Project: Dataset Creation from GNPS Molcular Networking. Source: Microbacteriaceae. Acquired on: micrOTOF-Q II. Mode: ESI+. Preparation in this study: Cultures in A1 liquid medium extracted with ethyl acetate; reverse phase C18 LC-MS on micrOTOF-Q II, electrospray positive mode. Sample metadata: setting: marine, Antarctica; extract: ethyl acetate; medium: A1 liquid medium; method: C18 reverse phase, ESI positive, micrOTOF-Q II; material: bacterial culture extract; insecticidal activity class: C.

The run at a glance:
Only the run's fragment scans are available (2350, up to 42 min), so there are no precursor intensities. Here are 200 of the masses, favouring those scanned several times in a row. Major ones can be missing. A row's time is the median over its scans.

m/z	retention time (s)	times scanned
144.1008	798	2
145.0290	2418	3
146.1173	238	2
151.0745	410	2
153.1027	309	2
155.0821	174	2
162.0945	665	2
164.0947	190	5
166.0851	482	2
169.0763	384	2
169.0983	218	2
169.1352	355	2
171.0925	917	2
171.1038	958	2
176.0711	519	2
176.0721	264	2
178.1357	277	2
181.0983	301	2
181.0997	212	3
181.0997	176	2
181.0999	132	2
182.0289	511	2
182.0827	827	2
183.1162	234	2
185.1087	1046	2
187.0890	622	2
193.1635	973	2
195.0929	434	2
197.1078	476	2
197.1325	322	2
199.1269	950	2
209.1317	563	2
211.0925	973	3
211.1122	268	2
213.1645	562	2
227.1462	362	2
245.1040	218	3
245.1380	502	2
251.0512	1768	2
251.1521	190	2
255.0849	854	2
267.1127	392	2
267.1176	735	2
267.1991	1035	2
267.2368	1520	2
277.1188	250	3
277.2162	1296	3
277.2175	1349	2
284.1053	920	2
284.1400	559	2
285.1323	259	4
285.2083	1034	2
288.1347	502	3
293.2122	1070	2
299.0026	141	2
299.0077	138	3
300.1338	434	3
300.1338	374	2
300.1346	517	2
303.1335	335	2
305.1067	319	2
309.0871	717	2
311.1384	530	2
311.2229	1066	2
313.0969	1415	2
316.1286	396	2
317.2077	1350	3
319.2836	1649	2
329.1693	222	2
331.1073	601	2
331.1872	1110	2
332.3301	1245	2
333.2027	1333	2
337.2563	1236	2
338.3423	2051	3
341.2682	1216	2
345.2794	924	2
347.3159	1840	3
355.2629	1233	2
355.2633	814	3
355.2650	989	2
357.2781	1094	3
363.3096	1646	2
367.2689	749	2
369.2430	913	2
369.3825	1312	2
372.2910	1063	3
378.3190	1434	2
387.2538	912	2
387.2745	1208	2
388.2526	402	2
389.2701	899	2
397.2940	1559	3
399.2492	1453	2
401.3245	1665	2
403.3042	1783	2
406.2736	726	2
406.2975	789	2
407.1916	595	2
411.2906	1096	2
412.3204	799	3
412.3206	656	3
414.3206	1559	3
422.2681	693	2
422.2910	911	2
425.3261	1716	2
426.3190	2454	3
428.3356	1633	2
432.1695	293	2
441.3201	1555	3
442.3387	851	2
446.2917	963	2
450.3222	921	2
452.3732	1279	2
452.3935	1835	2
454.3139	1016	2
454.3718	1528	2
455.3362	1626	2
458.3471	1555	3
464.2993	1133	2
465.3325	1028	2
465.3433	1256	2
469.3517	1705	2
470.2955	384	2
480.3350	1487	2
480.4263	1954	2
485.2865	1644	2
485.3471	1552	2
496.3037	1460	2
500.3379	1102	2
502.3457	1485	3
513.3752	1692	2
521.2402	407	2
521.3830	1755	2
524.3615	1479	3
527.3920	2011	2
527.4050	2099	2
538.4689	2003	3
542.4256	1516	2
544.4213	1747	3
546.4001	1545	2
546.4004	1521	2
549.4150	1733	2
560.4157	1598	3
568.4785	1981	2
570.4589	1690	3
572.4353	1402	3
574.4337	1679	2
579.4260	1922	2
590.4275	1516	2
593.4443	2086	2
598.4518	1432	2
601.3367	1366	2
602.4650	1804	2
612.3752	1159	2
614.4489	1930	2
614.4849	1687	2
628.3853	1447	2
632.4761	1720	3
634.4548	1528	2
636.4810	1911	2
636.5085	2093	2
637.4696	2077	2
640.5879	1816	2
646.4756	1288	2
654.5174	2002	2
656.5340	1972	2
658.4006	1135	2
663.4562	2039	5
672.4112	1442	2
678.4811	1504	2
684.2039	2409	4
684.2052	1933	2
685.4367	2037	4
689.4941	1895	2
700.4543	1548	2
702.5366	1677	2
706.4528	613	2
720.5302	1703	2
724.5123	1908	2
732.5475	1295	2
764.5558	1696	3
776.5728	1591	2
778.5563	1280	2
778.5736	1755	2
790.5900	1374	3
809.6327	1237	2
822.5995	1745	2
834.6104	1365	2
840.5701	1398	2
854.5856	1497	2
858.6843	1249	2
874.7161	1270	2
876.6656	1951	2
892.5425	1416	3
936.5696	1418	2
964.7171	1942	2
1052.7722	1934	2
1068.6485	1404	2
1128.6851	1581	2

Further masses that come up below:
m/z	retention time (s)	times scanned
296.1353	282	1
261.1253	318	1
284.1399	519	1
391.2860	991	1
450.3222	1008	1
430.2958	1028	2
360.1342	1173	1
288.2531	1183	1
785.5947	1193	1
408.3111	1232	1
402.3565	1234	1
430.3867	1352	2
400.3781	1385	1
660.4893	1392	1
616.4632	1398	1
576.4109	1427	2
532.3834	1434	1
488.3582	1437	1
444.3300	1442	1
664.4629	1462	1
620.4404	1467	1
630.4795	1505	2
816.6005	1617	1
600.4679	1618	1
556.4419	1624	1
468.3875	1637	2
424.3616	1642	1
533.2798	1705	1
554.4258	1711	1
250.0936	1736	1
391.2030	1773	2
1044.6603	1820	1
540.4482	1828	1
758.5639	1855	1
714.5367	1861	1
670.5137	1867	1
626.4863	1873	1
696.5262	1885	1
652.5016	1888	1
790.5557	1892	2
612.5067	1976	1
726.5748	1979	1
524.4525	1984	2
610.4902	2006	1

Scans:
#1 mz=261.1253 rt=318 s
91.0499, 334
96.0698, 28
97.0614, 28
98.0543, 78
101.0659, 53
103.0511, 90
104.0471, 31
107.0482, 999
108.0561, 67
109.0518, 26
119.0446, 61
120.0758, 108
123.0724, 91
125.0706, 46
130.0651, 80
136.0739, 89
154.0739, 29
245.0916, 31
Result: Likely cyclo(tyrosyl-prolyl), O=C1NC(Cc2ccc(O)cc2)C(=O)N2CCCC12 or a close isomer (C14H16N2O3, [M+H]+).
Assigned peaks: 130.0651 = C9H8N+; 125.0706 = C6H9N2O+; 119.0446 = C3H7N2O3+; 107.0482 = C7H7O+; 91.0499 = C2H7N2O2+

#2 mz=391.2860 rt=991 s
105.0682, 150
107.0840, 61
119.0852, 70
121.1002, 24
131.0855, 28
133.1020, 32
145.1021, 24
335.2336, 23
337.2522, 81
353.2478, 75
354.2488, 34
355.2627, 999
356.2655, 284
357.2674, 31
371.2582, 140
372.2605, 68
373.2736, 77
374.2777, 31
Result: Likely cholic acid, CC(CCC(=O)O)C1CCC2C3C(O)CC4CC(O)CCC4(C)C3CC(O)C12C or a close isomer (C24H40O5, [M+H-H2O]+).
Assigned peaks: 373.2736 = C24H37O3+; 355.2627 = C24H35O2+; 337.2522 = C24H33O+; 119.0852 = C9H11+

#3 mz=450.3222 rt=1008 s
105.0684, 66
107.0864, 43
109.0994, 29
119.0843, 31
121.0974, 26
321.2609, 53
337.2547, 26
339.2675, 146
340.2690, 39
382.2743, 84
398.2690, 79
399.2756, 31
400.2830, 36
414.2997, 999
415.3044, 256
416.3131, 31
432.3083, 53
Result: Glycoursodeoxycholic acid, CC(CCC(=O)NCC(=O)O)C1CCC2C3C(O)CC4CC(O)CCC4(C)C3CCC12C or a close isomer (C26H43NO5, [M+H]+).
Assigned peaks: 432.3083 = C26H42NO4+; 414.2997 = C26H40NO3+; 398.2690 = C25H36NO3+; 339.2675 = C24H35O+; 321.2609 = C17H37O5+; 105.0684 = C8H9+

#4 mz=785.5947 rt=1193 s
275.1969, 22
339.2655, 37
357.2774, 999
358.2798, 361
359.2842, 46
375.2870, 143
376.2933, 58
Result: Neutral formula C24H40O4 ([2M+H]+); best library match Deoxycholic acid, SMILES CC(CCC(=O)O)C1CCC2C3CCC4CC(O)CCC4(C)C3CC(O)C12C. The spectrum does not separate it from ChenoDeoxyCholic acid (CC(CCC(=O)O)C1CCC2C3C(O)CC4CC(O)CCC4(C)C3CCC12C).
Assigned peaks: 375.2870 = C24H39O3+; 357.2774 = C24H37O2+; 339.2655 = C24H35O+

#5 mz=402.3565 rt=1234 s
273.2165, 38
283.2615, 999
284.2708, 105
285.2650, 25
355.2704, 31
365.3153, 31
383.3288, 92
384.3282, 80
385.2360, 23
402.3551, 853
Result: Tentatively 2-hexadecanoyloxyethyl-bis(2-hydroxyethyl)-methylazanium, CCCCCCCCCCCCCCCC(=O)OCC[N+](C)(CCO)CCO or a related isomer (C23H48NO4, [M]+). This scan alone may not settle the call.
Assigned peaks: 402.3551 = precursor; 283.2615 = C18H35O2+

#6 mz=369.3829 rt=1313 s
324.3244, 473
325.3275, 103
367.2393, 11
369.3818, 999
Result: Likely Stearamidopropyl dimethylamine, CCCCCCCCCCCCCCCCCC(=O)NCCCN(C)C or a close isomer (C23H48N2O, [M+H]+).
Assigned peaks: 369.3818 = precursor; 324.3244 = C21H42NO+

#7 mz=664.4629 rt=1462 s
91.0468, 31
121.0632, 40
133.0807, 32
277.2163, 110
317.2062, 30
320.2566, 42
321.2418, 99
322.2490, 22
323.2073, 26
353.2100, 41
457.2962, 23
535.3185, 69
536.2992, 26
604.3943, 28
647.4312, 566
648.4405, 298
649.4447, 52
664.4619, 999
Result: Tentatively Oxtoxynol-10, CC(C)(C)CC(C)(C)c1ccc(OCCOCCOCCOCCOCCOCCOCCOCCOCCOCCO)cc1 or a related isomer (C34H62O11, [M+NH4]+).
Assigned peaks: 664.4619 = precursor; 647.4312 = C34H63O11+; 457.2962 = C21H45O10+; 353.2100 = C23H29O3+; 321.2418 = C20H33O3+; 320.2566 = C20H34NO2+; 277.2163 = C18H29O2+
Structure candidates for C34H62O11 [M+NH4]+, most likely first: Oxtoxynol-10, CC(C)(C)CC(C)(C)c1ccc(OCCOCCOCCOCCOCCOCCOCCOCCOCCOCCO)cc1 29%; CCCCCC(C)(C)c1ccc(OCCOCCOCCOCCOCCOCCOCCOCCOCCOCCO)cc1 7%; CCCCCCCCc1ccc(OCCOCCOCCOCCOCCOCCOCCOCCOCCOCCO)cc1 4%; CCCCCCCCc1ccccc1OCCOCCOCCOCCOCCOCCOCCOCCOCCOCCO 4%; not listed 56%

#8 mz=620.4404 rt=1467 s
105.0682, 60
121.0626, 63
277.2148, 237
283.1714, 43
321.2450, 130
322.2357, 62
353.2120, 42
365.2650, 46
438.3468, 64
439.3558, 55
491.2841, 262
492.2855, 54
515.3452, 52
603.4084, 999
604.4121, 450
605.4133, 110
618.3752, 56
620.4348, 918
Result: Tentatively Igepal CA, CC(C)(C)CC(C)(C)c1ccc(OCCOCCOCCOCCOCCOCCOCCOCCOCCO)cc1 or a related isomer (C32H58O10, [M+NH4]+).
Assigned peaks: 620.4348 = precursor; 603.4084 = C32H59O10+; 491.2841 = C24H43O10+; 439.3558 = C30H47O2+; 322.2357 = C19H32NO3+; 321.2450 = C23H31N+•; 277.2148 = C18H29O2+
Structure candidates for C32H58O10 [M+NH4]+, most likely first: Igepal CA, CC(C)(C)CC(C)(C)c1ccc(OCCOCCOCCOCCOCCOCCOCCOCCOCCO)cc1 31%; not listed 69%

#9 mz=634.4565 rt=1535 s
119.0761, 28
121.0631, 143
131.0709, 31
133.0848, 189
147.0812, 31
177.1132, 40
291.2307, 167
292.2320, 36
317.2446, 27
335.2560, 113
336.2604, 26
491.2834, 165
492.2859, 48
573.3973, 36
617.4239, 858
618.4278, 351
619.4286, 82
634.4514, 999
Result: [M+NH4]+ of C33H60O10; best candidate, uncertain: Nonoxynol-9, CCCCCCCCCc1ccc(OCCOCCOCCOCCOCCOCCOCCOCCOCCO)cc1.
Assigned peaks: 634.4514 = precursor; 617.4239 = C33H61O10+; 573.3973 = C31H57O9+; 491.2834 = C24H43O10+; 335.2560 = C21H35O3+; 291.2307 = C19H31O2+; 133.0848 = C6H13O3+
Structure candidates for C33H60O10 [M+NH4]+, most likely first: Nonoxynol-9, CCCCCCCCCc1ccc(OCCOCCOCCOCCOCCOCCOCCOCCOCCO)cc1 52%; CCC(C)CCC(CC)c1ccc(OCCOCCOCCOCCOCCOCCOCCOCCOCCO)cc1 8%; CCC(C)CC(C)(CC)c1ccc(OCCOCCOCCOCCOCCOCCOCCOCCOCCO)cc1 7%; CCCCCCC(C)(C)c1ccc(OCCOCCOCCOCCOCCOCCOCCOCCOCCO)cc1 3%; not listed 30%

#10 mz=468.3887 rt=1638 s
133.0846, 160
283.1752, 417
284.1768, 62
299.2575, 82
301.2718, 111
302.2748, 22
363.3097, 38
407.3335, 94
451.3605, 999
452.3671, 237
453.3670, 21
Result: Tentatively Hexaethylene glycol monododecyl ether, CCCCCCCCCCCCOCCOCCOCCOCCOCCOCCO or a related isomer (C24H50O7, [M+NH4]+). Likely class: Organooxygen compounds.
Assigned peaks: 451.3605 = C24H51O7+; 407.3335 = C22H47O6+; 283.1752 = C12H27O7+

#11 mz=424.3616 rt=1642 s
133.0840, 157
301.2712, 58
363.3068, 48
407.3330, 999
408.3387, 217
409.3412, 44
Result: Tentatively Laureth-5, CCCCCCCCCCCCOCCOCCOCCOCCOCCO or a related isomer (C22H46O6, [M+NH4]+).
Assigned peaks: 407.3330 = C22H47O6+

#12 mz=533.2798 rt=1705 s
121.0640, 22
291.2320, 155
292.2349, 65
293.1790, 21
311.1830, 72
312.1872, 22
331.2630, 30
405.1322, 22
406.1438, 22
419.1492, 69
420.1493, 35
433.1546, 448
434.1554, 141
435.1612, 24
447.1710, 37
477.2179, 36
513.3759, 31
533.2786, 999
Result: [M+H]+ of C35H36N2O3; best candidate, uncertain: 2-Anilino-3-methyl-6-(dibutylamino)fluoran, CCCCN(CCCC)c1ccc2c(c1)Oc1cc(C)c(Nc3ccccc3)cc1C21OC(=O)c2ccccc21. This scan alone may not settle the call.
Assigned peaks: 533.2786 = precursor; 433.1546 = C28H21N2O3+; 419.1492 = C28H21NO3+•; 406.1438 = C27H20NO3+; 121.0640 = C8H9O+
Structure candidates for C35H36N2O3 [M+H]+, most likely first: 2-Anilino-3-methyl-6-(dibutylamino)fluoran, CCCCN(CCCC)c1ccc2c(c1)Oc1cc(C)c(Nc3ccccc3)cc1C21OC(=O)c2ccccc21 57%; not listed 43%

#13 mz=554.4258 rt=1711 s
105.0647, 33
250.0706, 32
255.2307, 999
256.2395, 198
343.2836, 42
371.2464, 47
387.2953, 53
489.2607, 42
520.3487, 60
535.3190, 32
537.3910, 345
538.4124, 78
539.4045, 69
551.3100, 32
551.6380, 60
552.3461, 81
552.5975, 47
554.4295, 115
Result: Tentatively CCCCCCCCCCCCCC(=O)OCCOCCOCCOCCOCCOCCOCCO or a related isomer (C28H56O9, [M+NH4]+). This scan alone may not settle the call.
Assigned peaks: 554.4295 = precursor; 255.2307 = C16H31O2+

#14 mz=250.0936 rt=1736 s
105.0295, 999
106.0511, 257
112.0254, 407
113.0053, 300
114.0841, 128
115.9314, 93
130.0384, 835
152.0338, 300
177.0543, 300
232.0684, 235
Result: [M+H]+ of C10H11N5O3; best candidate, uncertain: 1-(4-nitro-2,1,3-benzoxadiazol-7-yl)pyrrolidin-3-amine, NC1CCN(c2ccc([N+](=O)[O-])c3nonc23)C1. This scan alone may not settle the call.
Assigned peaks: 152.0338 = C7H6NO3+; 130.0384 = C7H4N3+; 106.0511 = C6H6N2+•; 105.0295 = C2H5N2O3+
Structure candidates for C10H11N5O3 [M+H]+, most likely first: 1-(4-nitro-2,1,3-benzoxadiazol-7-yl)pyrrolidin-3-amine, NC1CCN(c2ccc([N+](=O)[O-])c3nonc23)C1 65%; not listed 35%

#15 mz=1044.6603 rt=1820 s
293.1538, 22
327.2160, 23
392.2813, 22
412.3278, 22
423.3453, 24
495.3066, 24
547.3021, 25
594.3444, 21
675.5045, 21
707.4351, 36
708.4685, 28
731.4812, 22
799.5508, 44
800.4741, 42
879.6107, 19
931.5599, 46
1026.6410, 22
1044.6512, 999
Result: Tentatively Surfactin B, CC(C)CCCCCCCCC1CC(=O)NC(CCC(=O)O)C(=O)NC(CC(C)C)C(=O)NC(CC(C)C)C(=O)NC(C(C)C)C(=O)NC(CC(=O)O)C(=O)NC(CC(C)C)C(=O)NC(CC(C)C)C(=O)O1 or a related isomer (C52H91N7O13, [M+Na]+).
Assigned peaks: 1044.6512 = precursor; 1026.6410 = C52H89N7NaO12+; 392.2813 = C26H36N2O+•; 293.1538 = C7H22N6NaO5+
Structure candidates for C52H91N7O13 [M+Na]+, most likely first: Surfactin B, CC(C)CCCCCCCCC1CC(=O)NC(CCC(=O)O)C(=O)NC(CC(C)C)C(=O)NC(CC(C)C)C(=O)NC(C(C)C)C(=O)NC(CC(=O)O)C(=O)NC(CC(C)C)C(=O)NC(CC(C)C)C(=O)O1 14%; not listed 86%

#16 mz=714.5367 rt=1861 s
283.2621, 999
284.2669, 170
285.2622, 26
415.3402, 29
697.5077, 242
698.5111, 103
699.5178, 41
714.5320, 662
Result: Likely CCCCCCCCCCCCCCCC(=O)OCCOCCOCCOCCOCCOCCOCCOCCOCCOCCO or a close isomer (C36H72O12, [M+NH4]+).
Assigned peaks: 714.5320 = precursor; 697.5077 = C36H73O12+; 283.2621 = C18H35O2+

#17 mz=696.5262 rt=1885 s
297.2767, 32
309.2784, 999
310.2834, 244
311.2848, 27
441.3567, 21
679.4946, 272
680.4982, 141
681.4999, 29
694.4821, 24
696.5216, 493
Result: Tentatively CCCCCCCCC=CCCCCCCCC(=O)OCCOCCOCCOCCOCCOCCOCCOCCOCCO or a related isomer (C36H70O11, [M+NH4]+).
Assigned peaks: 696.5216 = precursor; 679.4946 = C36H71O11+; 309.2784 = C20H37O2+

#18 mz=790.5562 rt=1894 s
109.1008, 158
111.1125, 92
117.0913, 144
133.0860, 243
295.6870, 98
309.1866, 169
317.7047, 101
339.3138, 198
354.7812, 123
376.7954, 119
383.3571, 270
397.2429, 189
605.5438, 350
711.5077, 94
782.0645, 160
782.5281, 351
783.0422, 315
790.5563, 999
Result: [M+H]+ of PS 36:1, C42H80NO10P (rule-based lipid annotation).
Assigned peaks: 790.5563 = precursor; 117.0913 = C6H13O2+; 109.1008 = C8H13+

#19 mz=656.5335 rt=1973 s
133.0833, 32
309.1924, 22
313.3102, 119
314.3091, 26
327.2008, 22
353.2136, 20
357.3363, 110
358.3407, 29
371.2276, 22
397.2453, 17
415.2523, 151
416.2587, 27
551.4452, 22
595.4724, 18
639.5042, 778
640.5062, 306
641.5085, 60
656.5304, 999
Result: Tentatively CCCCCCCCCCCCCCCCOCCOCCOCCOCCOCCOCCOCCOCCOCCO or a related isomer (C34H70O10, [M+NH4]+).
Assigned peaks: 656.5304 = precursor; 639.5042 = C34H71O10+; 415.2523 = C18H39O10+; 357.3363 = C22H45O3+; 313.3102 = C20H41O2+

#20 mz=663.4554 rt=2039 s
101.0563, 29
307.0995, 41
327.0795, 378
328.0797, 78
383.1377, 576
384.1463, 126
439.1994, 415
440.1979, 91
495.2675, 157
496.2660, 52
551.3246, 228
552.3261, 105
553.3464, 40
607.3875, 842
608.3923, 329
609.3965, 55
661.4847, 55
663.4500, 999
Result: Likely Tris(2,4-di-tert-butylphenyl)phosphate, CC(C)(C)c1ccc(OP(=O)(Oc2ccc(C(C)(C)C)cc2C(C)(C)C)Oc2ccc(C(C)(C)C)cc2C(C)(C)C)c(C(C)(C)C)c1 (C42H63O4P, [M+H]+).
Assigned peaks: 663.4500 = precursor; 607.3875 = C38H56O4P+; 551.3246 = C34H48O4P+; 439.1994 = C26H32O4P+; 384.1463 = C22H25O4P+•; 383.1377 = C22H24O4P+
Structure candidates for C42H63O4P [M+H]+, most likely first: Tris(2,4-di-tert-butylphenyl)phosphate, CC(C)(C)c1ccc(OP(=O)(Oc2ccc(C(C)(C)C)cc2C(C)(C)C)Oc2ccc(C(C)(C)C)cc2C(C)(C)C)c(C(C)(C)C)c1 81%; not listed 19%

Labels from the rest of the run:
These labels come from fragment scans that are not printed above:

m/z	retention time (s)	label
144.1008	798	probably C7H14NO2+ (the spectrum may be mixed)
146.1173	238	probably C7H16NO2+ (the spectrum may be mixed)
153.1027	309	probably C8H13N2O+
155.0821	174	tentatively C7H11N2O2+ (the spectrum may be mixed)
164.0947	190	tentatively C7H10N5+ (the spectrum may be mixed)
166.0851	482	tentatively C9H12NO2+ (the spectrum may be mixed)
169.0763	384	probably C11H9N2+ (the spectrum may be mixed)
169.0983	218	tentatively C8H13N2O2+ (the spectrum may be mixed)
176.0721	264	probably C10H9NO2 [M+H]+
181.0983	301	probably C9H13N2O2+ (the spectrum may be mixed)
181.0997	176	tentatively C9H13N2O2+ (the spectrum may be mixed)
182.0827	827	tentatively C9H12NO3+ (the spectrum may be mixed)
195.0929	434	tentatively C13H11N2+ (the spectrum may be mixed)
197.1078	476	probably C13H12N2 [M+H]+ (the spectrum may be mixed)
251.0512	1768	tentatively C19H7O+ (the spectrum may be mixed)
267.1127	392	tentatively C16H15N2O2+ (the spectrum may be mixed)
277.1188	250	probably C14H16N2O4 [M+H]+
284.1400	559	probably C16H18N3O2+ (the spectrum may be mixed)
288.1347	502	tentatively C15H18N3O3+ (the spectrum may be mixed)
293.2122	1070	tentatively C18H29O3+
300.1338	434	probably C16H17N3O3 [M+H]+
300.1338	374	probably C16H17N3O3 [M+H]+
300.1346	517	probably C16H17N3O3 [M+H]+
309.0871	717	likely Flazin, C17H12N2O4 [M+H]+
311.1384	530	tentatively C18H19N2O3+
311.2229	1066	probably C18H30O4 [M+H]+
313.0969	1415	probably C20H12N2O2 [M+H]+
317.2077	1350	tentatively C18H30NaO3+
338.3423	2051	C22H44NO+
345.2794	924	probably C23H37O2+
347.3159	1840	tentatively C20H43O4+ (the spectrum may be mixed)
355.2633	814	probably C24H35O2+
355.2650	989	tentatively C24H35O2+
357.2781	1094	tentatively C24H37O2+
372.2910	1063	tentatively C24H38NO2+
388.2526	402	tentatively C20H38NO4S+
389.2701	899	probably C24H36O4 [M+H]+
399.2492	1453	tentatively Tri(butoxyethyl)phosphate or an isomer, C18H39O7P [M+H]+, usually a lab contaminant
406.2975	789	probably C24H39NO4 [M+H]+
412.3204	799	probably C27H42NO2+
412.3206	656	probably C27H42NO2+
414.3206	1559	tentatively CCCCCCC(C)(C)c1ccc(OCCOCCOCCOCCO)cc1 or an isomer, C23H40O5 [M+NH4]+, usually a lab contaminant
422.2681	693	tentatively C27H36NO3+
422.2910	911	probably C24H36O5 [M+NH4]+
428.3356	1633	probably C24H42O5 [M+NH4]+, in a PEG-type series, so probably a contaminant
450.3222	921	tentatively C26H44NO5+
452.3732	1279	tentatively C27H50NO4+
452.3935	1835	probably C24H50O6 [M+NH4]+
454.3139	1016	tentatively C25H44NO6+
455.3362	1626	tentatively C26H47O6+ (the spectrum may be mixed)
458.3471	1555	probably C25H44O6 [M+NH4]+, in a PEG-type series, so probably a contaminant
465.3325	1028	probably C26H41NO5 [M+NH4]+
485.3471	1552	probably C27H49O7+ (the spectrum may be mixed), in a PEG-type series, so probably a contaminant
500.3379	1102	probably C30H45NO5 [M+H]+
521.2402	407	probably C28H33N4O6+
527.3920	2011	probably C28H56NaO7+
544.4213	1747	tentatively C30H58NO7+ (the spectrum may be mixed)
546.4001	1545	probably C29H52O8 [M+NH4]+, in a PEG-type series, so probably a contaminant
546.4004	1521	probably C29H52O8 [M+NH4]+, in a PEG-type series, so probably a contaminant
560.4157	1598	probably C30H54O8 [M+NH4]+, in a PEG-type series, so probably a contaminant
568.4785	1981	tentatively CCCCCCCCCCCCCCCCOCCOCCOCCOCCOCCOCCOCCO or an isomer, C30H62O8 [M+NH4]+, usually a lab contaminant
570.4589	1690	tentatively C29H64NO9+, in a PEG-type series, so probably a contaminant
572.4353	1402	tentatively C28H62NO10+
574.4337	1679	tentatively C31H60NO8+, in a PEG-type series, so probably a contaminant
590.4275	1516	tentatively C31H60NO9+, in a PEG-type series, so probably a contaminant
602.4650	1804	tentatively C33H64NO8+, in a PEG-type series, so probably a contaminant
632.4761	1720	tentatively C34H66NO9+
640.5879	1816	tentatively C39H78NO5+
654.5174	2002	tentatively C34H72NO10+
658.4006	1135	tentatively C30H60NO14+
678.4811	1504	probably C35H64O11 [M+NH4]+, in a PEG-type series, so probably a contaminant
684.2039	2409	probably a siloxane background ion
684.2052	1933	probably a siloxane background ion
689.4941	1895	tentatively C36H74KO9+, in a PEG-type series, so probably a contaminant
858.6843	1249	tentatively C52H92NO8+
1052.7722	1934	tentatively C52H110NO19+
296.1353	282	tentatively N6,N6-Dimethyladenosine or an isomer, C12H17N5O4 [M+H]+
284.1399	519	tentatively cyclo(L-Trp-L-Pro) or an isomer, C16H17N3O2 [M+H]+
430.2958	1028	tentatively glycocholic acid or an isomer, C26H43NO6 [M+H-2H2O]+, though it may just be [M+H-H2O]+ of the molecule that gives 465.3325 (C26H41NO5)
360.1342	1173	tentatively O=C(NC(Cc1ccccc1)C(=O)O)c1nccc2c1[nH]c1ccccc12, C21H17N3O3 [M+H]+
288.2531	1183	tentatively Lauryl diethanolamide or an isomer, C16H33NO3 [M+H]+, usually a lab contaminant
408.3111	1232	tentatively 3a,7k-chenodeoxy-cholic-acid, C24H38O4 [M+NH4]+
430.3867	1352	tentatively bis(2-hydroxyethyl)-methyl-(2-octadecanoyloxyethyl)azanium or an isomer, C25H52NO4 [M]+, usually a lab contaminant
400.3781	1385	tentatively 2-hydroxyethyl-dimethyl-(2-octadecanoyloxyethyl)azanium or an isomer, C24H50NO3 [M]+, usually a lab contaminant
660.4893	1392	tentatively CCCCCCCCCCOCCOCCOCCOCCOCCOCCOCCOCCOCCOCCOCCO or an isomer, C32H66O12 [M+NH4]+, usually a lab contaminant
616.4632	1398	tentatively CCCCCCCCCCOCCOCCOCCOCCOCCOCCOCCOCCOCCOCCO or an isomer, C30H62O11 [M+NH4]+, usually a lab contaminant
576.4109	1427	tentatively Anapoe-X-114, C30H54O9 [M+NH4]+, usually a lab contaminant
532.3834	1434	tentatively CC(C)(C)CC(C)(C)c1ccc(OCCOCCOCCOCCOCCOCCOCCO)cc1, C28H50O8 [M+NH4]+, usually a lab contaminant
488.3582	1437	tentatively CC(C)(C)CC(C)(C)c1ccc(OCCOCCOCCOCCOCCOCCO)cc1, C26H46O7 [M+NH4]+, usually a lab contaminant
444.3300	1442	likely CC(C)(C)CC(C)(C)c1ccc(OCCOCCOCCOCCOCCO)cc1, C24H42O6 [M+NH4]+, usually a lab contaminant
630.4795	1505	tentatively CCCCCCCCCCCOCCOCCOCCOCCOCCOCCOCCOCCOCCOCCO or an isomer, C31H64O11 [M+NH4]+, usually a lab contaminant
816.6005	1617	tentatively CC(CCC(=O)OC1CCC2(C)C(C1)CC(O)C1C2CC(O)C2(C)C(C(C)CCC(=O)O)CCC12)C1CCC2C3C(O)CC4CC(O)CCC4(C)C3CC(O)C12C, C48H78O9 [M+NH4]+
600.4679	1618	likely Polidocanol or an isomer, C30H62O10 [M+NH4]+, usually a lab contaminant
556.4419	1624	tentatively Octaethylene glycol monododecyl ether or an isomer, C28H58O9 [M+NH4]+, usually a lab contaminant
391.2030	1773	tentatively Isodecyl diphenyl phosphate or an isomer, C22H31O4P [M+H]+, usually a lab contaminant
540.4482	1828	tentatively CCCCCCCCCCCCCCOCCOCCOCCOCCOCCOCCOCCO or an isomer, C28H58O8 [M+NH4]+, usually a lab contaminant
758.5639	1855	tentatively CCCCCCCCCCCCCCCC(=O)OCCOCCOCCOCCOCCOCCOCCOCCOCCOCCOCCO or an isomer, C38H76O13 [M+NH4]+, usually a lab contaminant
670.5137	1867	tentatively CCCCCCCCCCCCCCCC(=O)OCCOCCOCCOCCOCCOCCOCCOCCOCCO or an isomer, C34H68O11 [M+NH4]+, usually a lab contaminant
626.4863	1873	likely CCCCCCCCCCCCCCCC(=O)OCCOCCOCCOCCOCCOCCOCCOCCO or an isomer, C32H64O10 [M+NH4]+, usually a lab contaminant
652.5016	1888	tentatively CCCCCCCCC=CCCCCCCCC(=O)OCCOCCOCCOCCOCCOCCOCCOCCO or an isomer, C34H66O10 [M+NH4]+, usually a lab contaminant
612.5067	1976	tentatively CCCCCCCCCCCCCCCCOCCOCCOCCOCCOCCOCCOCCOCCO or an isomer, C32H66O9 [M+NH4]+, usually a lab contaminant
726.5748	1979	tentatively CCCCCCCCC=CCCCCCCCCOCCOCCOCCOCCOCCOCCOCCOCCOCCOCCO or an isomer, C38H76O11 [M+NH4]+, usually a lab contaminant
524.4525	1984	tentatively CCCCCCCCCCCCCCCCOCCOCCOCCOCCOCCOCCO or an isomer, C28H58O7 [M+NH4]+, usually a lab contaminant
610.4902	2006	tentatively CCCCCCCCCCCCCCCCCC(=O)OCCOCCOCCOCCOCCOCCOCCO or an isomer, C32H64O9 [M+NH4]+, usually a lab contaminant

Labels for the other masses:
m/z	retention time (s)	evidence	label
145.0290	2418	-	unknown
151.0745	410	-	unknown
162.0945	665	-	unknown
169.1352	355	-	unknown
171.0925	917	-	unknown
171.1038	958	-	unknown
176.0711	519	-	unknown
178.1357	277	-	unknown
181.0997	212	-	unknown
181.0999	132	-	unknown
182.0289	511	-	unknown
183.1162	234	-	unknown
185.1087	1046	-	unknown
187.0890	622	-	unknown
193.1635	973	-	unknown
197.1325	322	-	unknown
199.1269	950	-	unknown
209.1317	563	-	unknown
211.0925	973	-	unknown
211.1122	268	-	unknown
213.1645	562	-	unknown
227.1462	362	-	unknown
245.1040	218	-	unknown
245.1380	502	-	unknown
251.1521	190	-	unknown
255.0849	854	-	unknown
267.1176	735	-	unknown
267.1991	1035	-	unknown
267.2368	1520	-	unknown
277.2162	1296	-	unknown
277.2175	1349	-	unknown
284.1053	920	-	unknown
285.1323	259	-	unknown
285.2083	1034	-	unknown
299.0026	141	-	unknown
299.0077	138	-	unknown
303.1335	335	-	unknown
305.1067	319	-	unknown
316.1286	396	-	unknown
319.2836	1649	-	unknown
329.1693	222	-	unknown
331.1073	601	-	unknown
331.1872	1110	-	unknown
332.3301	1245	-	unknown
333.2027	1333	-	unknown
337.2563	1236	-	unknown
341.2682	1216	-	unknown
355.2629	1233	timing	probably [M+H-2H2O]+ of the molecule that gives 408.3111 (tentatively 3a,7k-chenodeoxy-cholic-acid)
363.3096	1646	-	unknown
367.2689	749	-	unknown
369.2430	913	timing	probably [M+H-2H2O]+ of the molecule that gives 422.2910 (C24H36O5)
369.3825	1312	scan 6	likely Stearamidopropyl dimethylamine or an isomer, C23H48N2O [M+H]+, usually a lab contaminant
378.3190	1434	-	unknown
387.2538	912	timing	probably [M+H-H2O]+ of the molecule that gives 422.2910 (C24H36O5)
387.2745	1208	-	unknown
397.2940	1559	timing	probably [M+H]+ of the molecule that gives 414.3206 (tentatively CCCCCCC(C)(C)c1ccc(OCCOCCOCCOCCO)cc1 or an isomer), usually a lab contaminant
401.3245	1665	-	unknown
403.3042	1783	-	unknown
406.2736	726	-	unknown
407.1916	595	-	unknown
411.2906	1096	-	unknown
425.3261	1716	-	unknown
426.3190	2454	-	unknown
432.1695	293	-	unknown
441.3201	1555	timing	probably [M+H]+ of the molecule that gives 458.3471 (C25H44O6), in a PEG-type series, so probably a contaminant
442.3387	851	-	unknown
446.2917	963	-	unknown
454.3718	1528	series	likely an ethoxylated polymer, in a series 44.026 Da apart in neutral mass
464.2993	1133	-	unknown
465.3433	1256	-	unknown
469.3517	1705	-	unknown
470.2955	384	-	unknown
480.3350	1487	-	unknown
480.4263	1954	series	likely an ethoxylated polymer, in a series 44.026 Da apart in neutral mass
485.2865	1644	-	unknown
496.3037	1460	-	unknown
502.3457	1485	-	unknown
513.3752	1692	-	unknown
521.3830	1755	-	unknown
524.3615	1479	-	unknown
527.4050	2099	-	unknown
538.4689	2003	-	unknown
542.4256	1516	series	likely an ethoxylated polymer, in a series 44.026 Da apart in neutral mass
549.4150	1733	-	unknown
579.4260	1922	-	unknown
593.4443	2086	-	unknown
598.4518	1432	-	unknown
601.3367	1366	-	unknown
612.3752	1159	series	likely an ethoxylated polymer, in a series 44.026 Da apart in neutral mass
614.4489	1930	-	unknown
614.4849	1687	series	likely an ethoxylated polymer, in a series 44.026 Da apart in neutral mass
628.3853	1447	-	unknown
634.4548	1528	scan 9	tentatively Nonoxynol-9, C33H60O10 [M+NH4]+, usually a lab contaminant
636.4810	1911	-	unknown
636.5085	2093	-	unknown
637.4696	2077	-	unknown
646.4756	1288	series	likely an ethoxylated polymer, in a series 44.026 Da apart in neutral mass
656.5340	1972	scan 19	tentatively CCCCCCCCCCCCCCCCOCCOCCOCCOCCOCCOCCOCCOCCOCCO or an isomer, C34H70O10 [M+NH4]+, usually a lab contaminant
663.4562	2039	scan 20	likely Tris(2,4-di-tert-butylphenyl)phosphate, C42H63O4P [M+H]+, usually a lab contaminant
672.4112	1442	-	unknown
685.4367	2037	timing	probably [M+Na]+ of the molecule that gives 663.4562 (likely Tris(2,4-di-tert-butylphenyl)phosphate), usually a lab contaminant
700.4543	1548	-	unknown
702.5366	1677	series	likely an ethoxylated polymer, in a series 44.026 Da apart in neutral mass
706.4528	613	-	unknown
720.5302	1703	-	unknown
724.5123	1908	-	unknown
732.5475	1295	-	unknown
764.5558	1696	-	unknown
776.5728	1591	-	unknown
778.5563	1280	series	likely an ethoxylated polymer, in a series 44.026 Da apart in neutral mass
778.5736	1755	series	likely an ethoxylated polymer, in a series 44.026 Da apart in neutral mass
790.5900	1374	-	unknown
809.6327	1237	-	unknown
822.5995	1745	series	likely an ethoxylated polymer, in a series 44.026 Da apart in neutral mass
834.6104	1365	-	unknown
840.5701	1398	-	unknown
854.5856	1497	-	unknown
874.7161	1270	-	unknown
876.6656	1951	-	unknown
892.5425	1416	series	likely an ethoxylated polymer, in a series 44.026 Da apart in neutral mass
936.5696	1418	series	likely an ethoxylated polymer, in a series 44.026 Da apart in neutral mass
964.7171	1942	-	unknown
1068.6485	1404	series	likely an ethoxylated polymer, in a series 44.026 Da apart in neutral mass
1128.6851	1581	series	likely an ethoxylated polymer, in a series 44.026 Da apart in neutral mass
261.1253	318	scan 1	likely cyclo(tyrosyl-prolyl) or an isomer, C14H16N2O3 [M+H]+
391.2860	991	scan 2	likely cholic acid or an isomer, C24H40O5 [M+H-H2O]+
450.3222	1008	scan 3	Glycoursodeoxycholic acid or an isomer, C26H43NO5 [M+H]+
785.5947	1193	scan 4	putatively Deoxycholic acid or an isomer, C24H40O4 [2M+H]+
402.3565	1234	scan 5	tentatively 2-hexadecanoyloxyethyl-bis(2-hydroxyethyl)-methylazanium or an isomer, C23H48NO4 [M]+, usually a lab contaminant
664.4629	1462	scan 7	tentatively Oxtoxynol-10 or an isomer, C34H62O11 [M+NH4]+, usually a lab contaminant
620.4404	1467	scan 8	tentatively Igepal CA or an isomer, C32H58O10 [M+NH4]+, usually a lab contaminant
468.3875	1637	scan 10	tentatively Hexaethylene glycol monododecyl ether or an isomer, C24H50O7 [M+NH4]+, usually a lab contaminant
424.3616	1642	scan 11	tentatively Laureth-5 or an isomer, C22H46O6 [M+NH4]+, usually a lab contaminant
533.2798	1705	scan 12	tentatively 2-Anilino-3-methyl-6-(dibutylamino)fluoran, C35H36N2O3 [M+H]+, usually a lab contaminant
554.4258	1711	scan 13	tentatively CCCCCCCCCCCCCC(=O)OCCOCCOCCOCCOCCOCCOCCO or an isomer, C28H56O9 [M+NH4]+, usually a lab contaminant
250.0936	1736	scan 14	tentatively 1-(4-nitro-2,1,3-benzoxadiazol-7-yl)pyrrolidin-3-amine, C10H11N5O3 [M+H]+
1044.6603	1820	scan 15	tentatively Surfactin B or an isomer, C52H91N7O13 [M+Na]+
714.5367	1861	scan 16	likely CCCCCCCCCCCCCCCC(=O)OCCOCCOCCOCCOCCOCCOCCOCCOCCOCCO or an isomer, C36H72O12 [M+NH4]+, usually a lab contaminant
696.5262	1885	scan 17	tentatively CCCCCCCCC=CCCCCCCCC(=O)OCCOCCOCCOCCOCCOCCOCCOCCOCCO or an isomer, C36H70O11 [M+NH4]+, usually a lab contaminant
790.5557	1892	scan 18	PS 36:1, C42H80NO10P [M+H]+

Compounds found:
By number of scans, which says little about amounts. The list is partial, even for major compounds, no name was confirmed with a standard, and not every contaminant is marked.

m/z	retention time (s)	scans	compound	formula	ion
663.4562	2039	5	likely Tris(2,4-di-tert-butylphenyl)phosphate, usually a lab contaminant	C42H63O4P	[M+H]+
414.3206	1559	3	tentatively CCCCCCC(C)(C)c1ccc(OCCOCCOCCOCCO)cc1 or an isomer, usually a lab contaminant	C23H40O5	[M+NH4]+
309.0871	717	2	likely Flazin	C17H12N2O4	[M+H]+
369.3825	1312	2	likely Stearamidopropyl dimethylamine or an isomer, usually a lab contaminant	C23H48N2O	[M+H]+
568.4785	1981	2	tentatively CCCCCCCCCCCCCCCCOCCOCCOCCOCCOCCOCCOCCO or an isomer, usually a lab contaminant	C30H62O8	[M+NH4]+
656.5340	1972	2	tentatively CCCCCCCCCCCCCCCCOCCOCCOCCOCCOCCOCCOCCOCCOCCO or an isomer, usually a lab contaminant	C34H70O10	[M+NH4]+
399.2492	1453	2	tentatively Tri(butoxyethyl)phosphate or an isomer, usually a lab contaminant	C18H39O7P	[M+H]+
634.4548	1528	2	tentatively Nonoxynol-9, usually a lab contaminant	C33H60O10	[M+NH4]+
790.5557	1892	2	PS 36:1	C42H80NO10P	[M+H]+
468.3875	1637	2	tentatively Hexaethylene glycol monododecyl ether or an isomer, usually a lab contaminant	C24H50O7	[M+NH4]+
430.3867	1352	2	tentatively bis(2-hydroxyethyl)-methyl-(2-octadecanoyloxyethyl)azanium or an isomer, usually a lab contaminant	C25H52NO4	[M]+
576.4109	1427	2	tentatively Anapoe-X-114, usually a lab contaminant	C30H54O9	[M+NH4]+
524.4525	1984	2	tentatively CCCCCCCCCCCCCCCCOCCOCCOCCOCCOCCOCCO or an isomer, usually a lab contaminant	C28H58O7	[M+NH4]+
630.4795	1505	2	tentatively CCCCCCCCCCCOCCOCCOCCOCCOCCOCCOCCOCCOCCOCCO or an isomer, usually a lab contaminant	C31H64O11	[M+NH4]+
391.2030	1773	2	tentatively Isodecyl diphenyl phosphate or an isomer, usually a lab contaminant	C22H31O4P	[M+H]+
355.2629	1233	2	tentatively 3a,7k-chenodeoxy-cholic-acid	C24H38O4	probably [M+H-2H2O]+
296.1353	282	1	tentatively N6,N6-Dimethyladenosine or an isomer	C12H17N5O4	[M+H]+
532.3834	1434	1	tentatively CC(C)(C)CC(C)(C)c1ccc(OCCOCCOCCOCCOCCOCCOCCO)cc1, usually a lab contaminant	C28H50O8	[M+NH4]+
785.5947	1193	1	putatively Deoxycholic acid or an isomer	C24H40O4	[2M+H]+
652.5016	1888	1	tentatively CCCCCCCCC=CCCCCCCCC(=O)OCCOCCOCCOCCOCCOCCOCCOCCO or an isomer, usually a lab contaminant	C34H66O10	[M+NH4]+
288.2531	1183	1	tentatively Lauryl diethanolamide or an isomer, usually a lab contaminant	C16H33NO3	[M+H]+
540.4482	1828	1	tentatively CCCCCCCCCCCCCCOCCOCCOCCOCCOCCOCCOCCO or an isomer, usually a lab contaminant	C28H58O8	[M+NH4]+
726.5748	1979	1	tentatively CCCCCCCCC=CCCCCCCCCOCCOCCOCCOCCOCCOCCOCCOCCOCCOCCO or an isomer, usually a lab contaminant	C38H76O11	[M+NH4]+
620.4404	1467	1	tentatively Igepal CA or an isomer, usually a lab contaminant	C32H58O10	[M+NH4]+
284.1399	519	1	tentatively cyclo(L-Trp-L-Pro) or an isomer	C16H17N3O2	[M+H]+
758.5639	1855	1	tentatively CCCCCCCCCCCCCCCC(=O)OCCOCCOCCOCCOCCOCCOCCOCCOCCOCCOCCO or an isomer, usually a lab contaminant	C38H76O13	[M+NH4]+
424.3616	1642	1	tentatively Laureth-5 or an isomer, usually a lab contaminant	C22H46O6	[M+NH4]+
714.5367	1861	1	likely CCCCCCCCCCCCCCCC(=O)OCCOCCOCCOCCOCCOCCOCCOCCOCCOCCO or an isomer, usually a lab contaminant	C36H72O12	[M+NH4]+
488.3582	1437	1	tentatively CC(C)(C)CC(C)(C)c1ccc(OCCOCCOCCOCCOCCOCCO)cc1, usually a lab contaminant	C26H46O7	[M+NH4]+
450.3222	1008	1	Glycoursodeoxycholic acid or an isomer	C26H43NO5	[M+H]+
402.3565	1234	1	tentatively 2-hexadecanoyloxyethyl-bis(2-hydroxyethyl)-methylazanium or an isomer, usually a lab contaminant	C23H48NO4	[M]+
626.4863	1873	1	likely CCCCCCCCCCCCCCCC(=O)OCCOCCOCCOCCOCCOCCOCCOCCO or an isomer, usually a lab contaminant	C32H64O10	[M+NH4]+
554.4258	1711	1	tentatively CCCCCCCCCCCCCC(=O)OCCOCCOCCOCCOCCOCCOCCO or an isomer, usually a lab contaminant	C28H56O9	[M+NH4]+
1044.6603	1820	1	tentatively Surfactin B or an isomer	C52H91N7O13	[M+Na]+
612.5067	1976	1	tentatively CCCCCCCCCCCCCCCCOCCOCCOCCOCCOCCOCCOCCOCCO or an isomer, usually a lab contaminant	C32H66O9	[M+NH4]+
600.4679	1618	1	likely Polidocanol or an isomer, usually a lab contaminant	C30H62O10	[M+NH4]+
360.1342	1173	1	tentatively O=C(NC(Cc1ccccc1)C(=O)O)c1nccc2c1[nH]c1ccccc12	C21H17N3O3	[M+H]+
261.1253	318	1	likely cyclo(tyrosyl-prolyl) or an isomer	C14H16N2O3	[M+H]+
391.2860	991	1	likely cholic acid or an isomer	C24H40O5	[M+H-H2O]+
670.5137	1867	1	tentatively CCCCCCCCCCCCCCCC(=O)OCCOCCOCCOCCOCCOCCOCCOCCOCCO or an isomer, usually a lab contaminant	C34H68O11	[M+NH4]+
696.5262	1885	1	tentatively CCCCCCCCC=CCCCCCCCC(=O)OCCOCCOCCOCCOCCOCCOCCOCCOCCO or an isomer, usually a lab contaminant	C36H70O11	[M+NH4]+
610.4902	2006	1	tentatively CCCCCCCCCCCCCCCCCC(=O)OCCOCCOCCOCCOCCOCCOCCO or an isomer, usually a lab contaminant	C32H64O9	[M+NH4]+
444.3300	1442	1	likely CC(C)(C)CC(C)(C)c1ccc(OCCOCCOCCOCCOCCO)cc1, usually a lab contaminant	C24H42O6	[M+NH4]+
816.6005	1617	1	tentatively CC(CCC(=O)OC1CCC2(C)C(C1)CC(O)C1C2CC(O)C2(C)C(C(C)CCC(=O)O)CCC12)C1CCC2C3C(O)CC4CC(O)CCC4(C)C3CC(O)C12C	C48H78O9	[M+NH4]+
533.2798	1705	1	tentatively 2-Anilino-3-methyl-6-(dibutylamino)fluoran, usually a lab contaminant	C35H36N2O3	[M+H]+
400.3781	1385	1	tentatively 2-hydroxyethyl-dimethyl-(2-octadecanoyloxyethyl)azanium or an isomer, usually a lab contaminant	C24H50NO3	[M]+
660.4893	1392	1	tentatively CCCCCCCCCCOCCOCCOCCOCCOCCOCCOCCOCCOCCOCCOCCO or an isomer, usually a lab contaminant	C32H66O12	[M+NH4]+
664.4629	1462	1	tentatively Oxtoxynol-10 or an isomer, usually a lab contaminant	C34H62O11	[M+NH4]+
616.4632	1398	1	tentatively CCCCCCCCCCOCCOCCOCCOCCOCCOCCOCCOCCOCCOCCO or an isomer, usually a lab contaminant	C30H62O11	[M+NH4]+
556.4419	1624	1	tentatively Octaethylene glycol monododecyl ether or an isomer, usually a lab contaminant	C28H58O9	[M+NH4]+
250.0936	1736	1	tentatively 1-(4-nitro-2,1,3-benzoxadiazol-7-yl)pyrrolidin-3-amine	C10H11N5O3	[M+H]+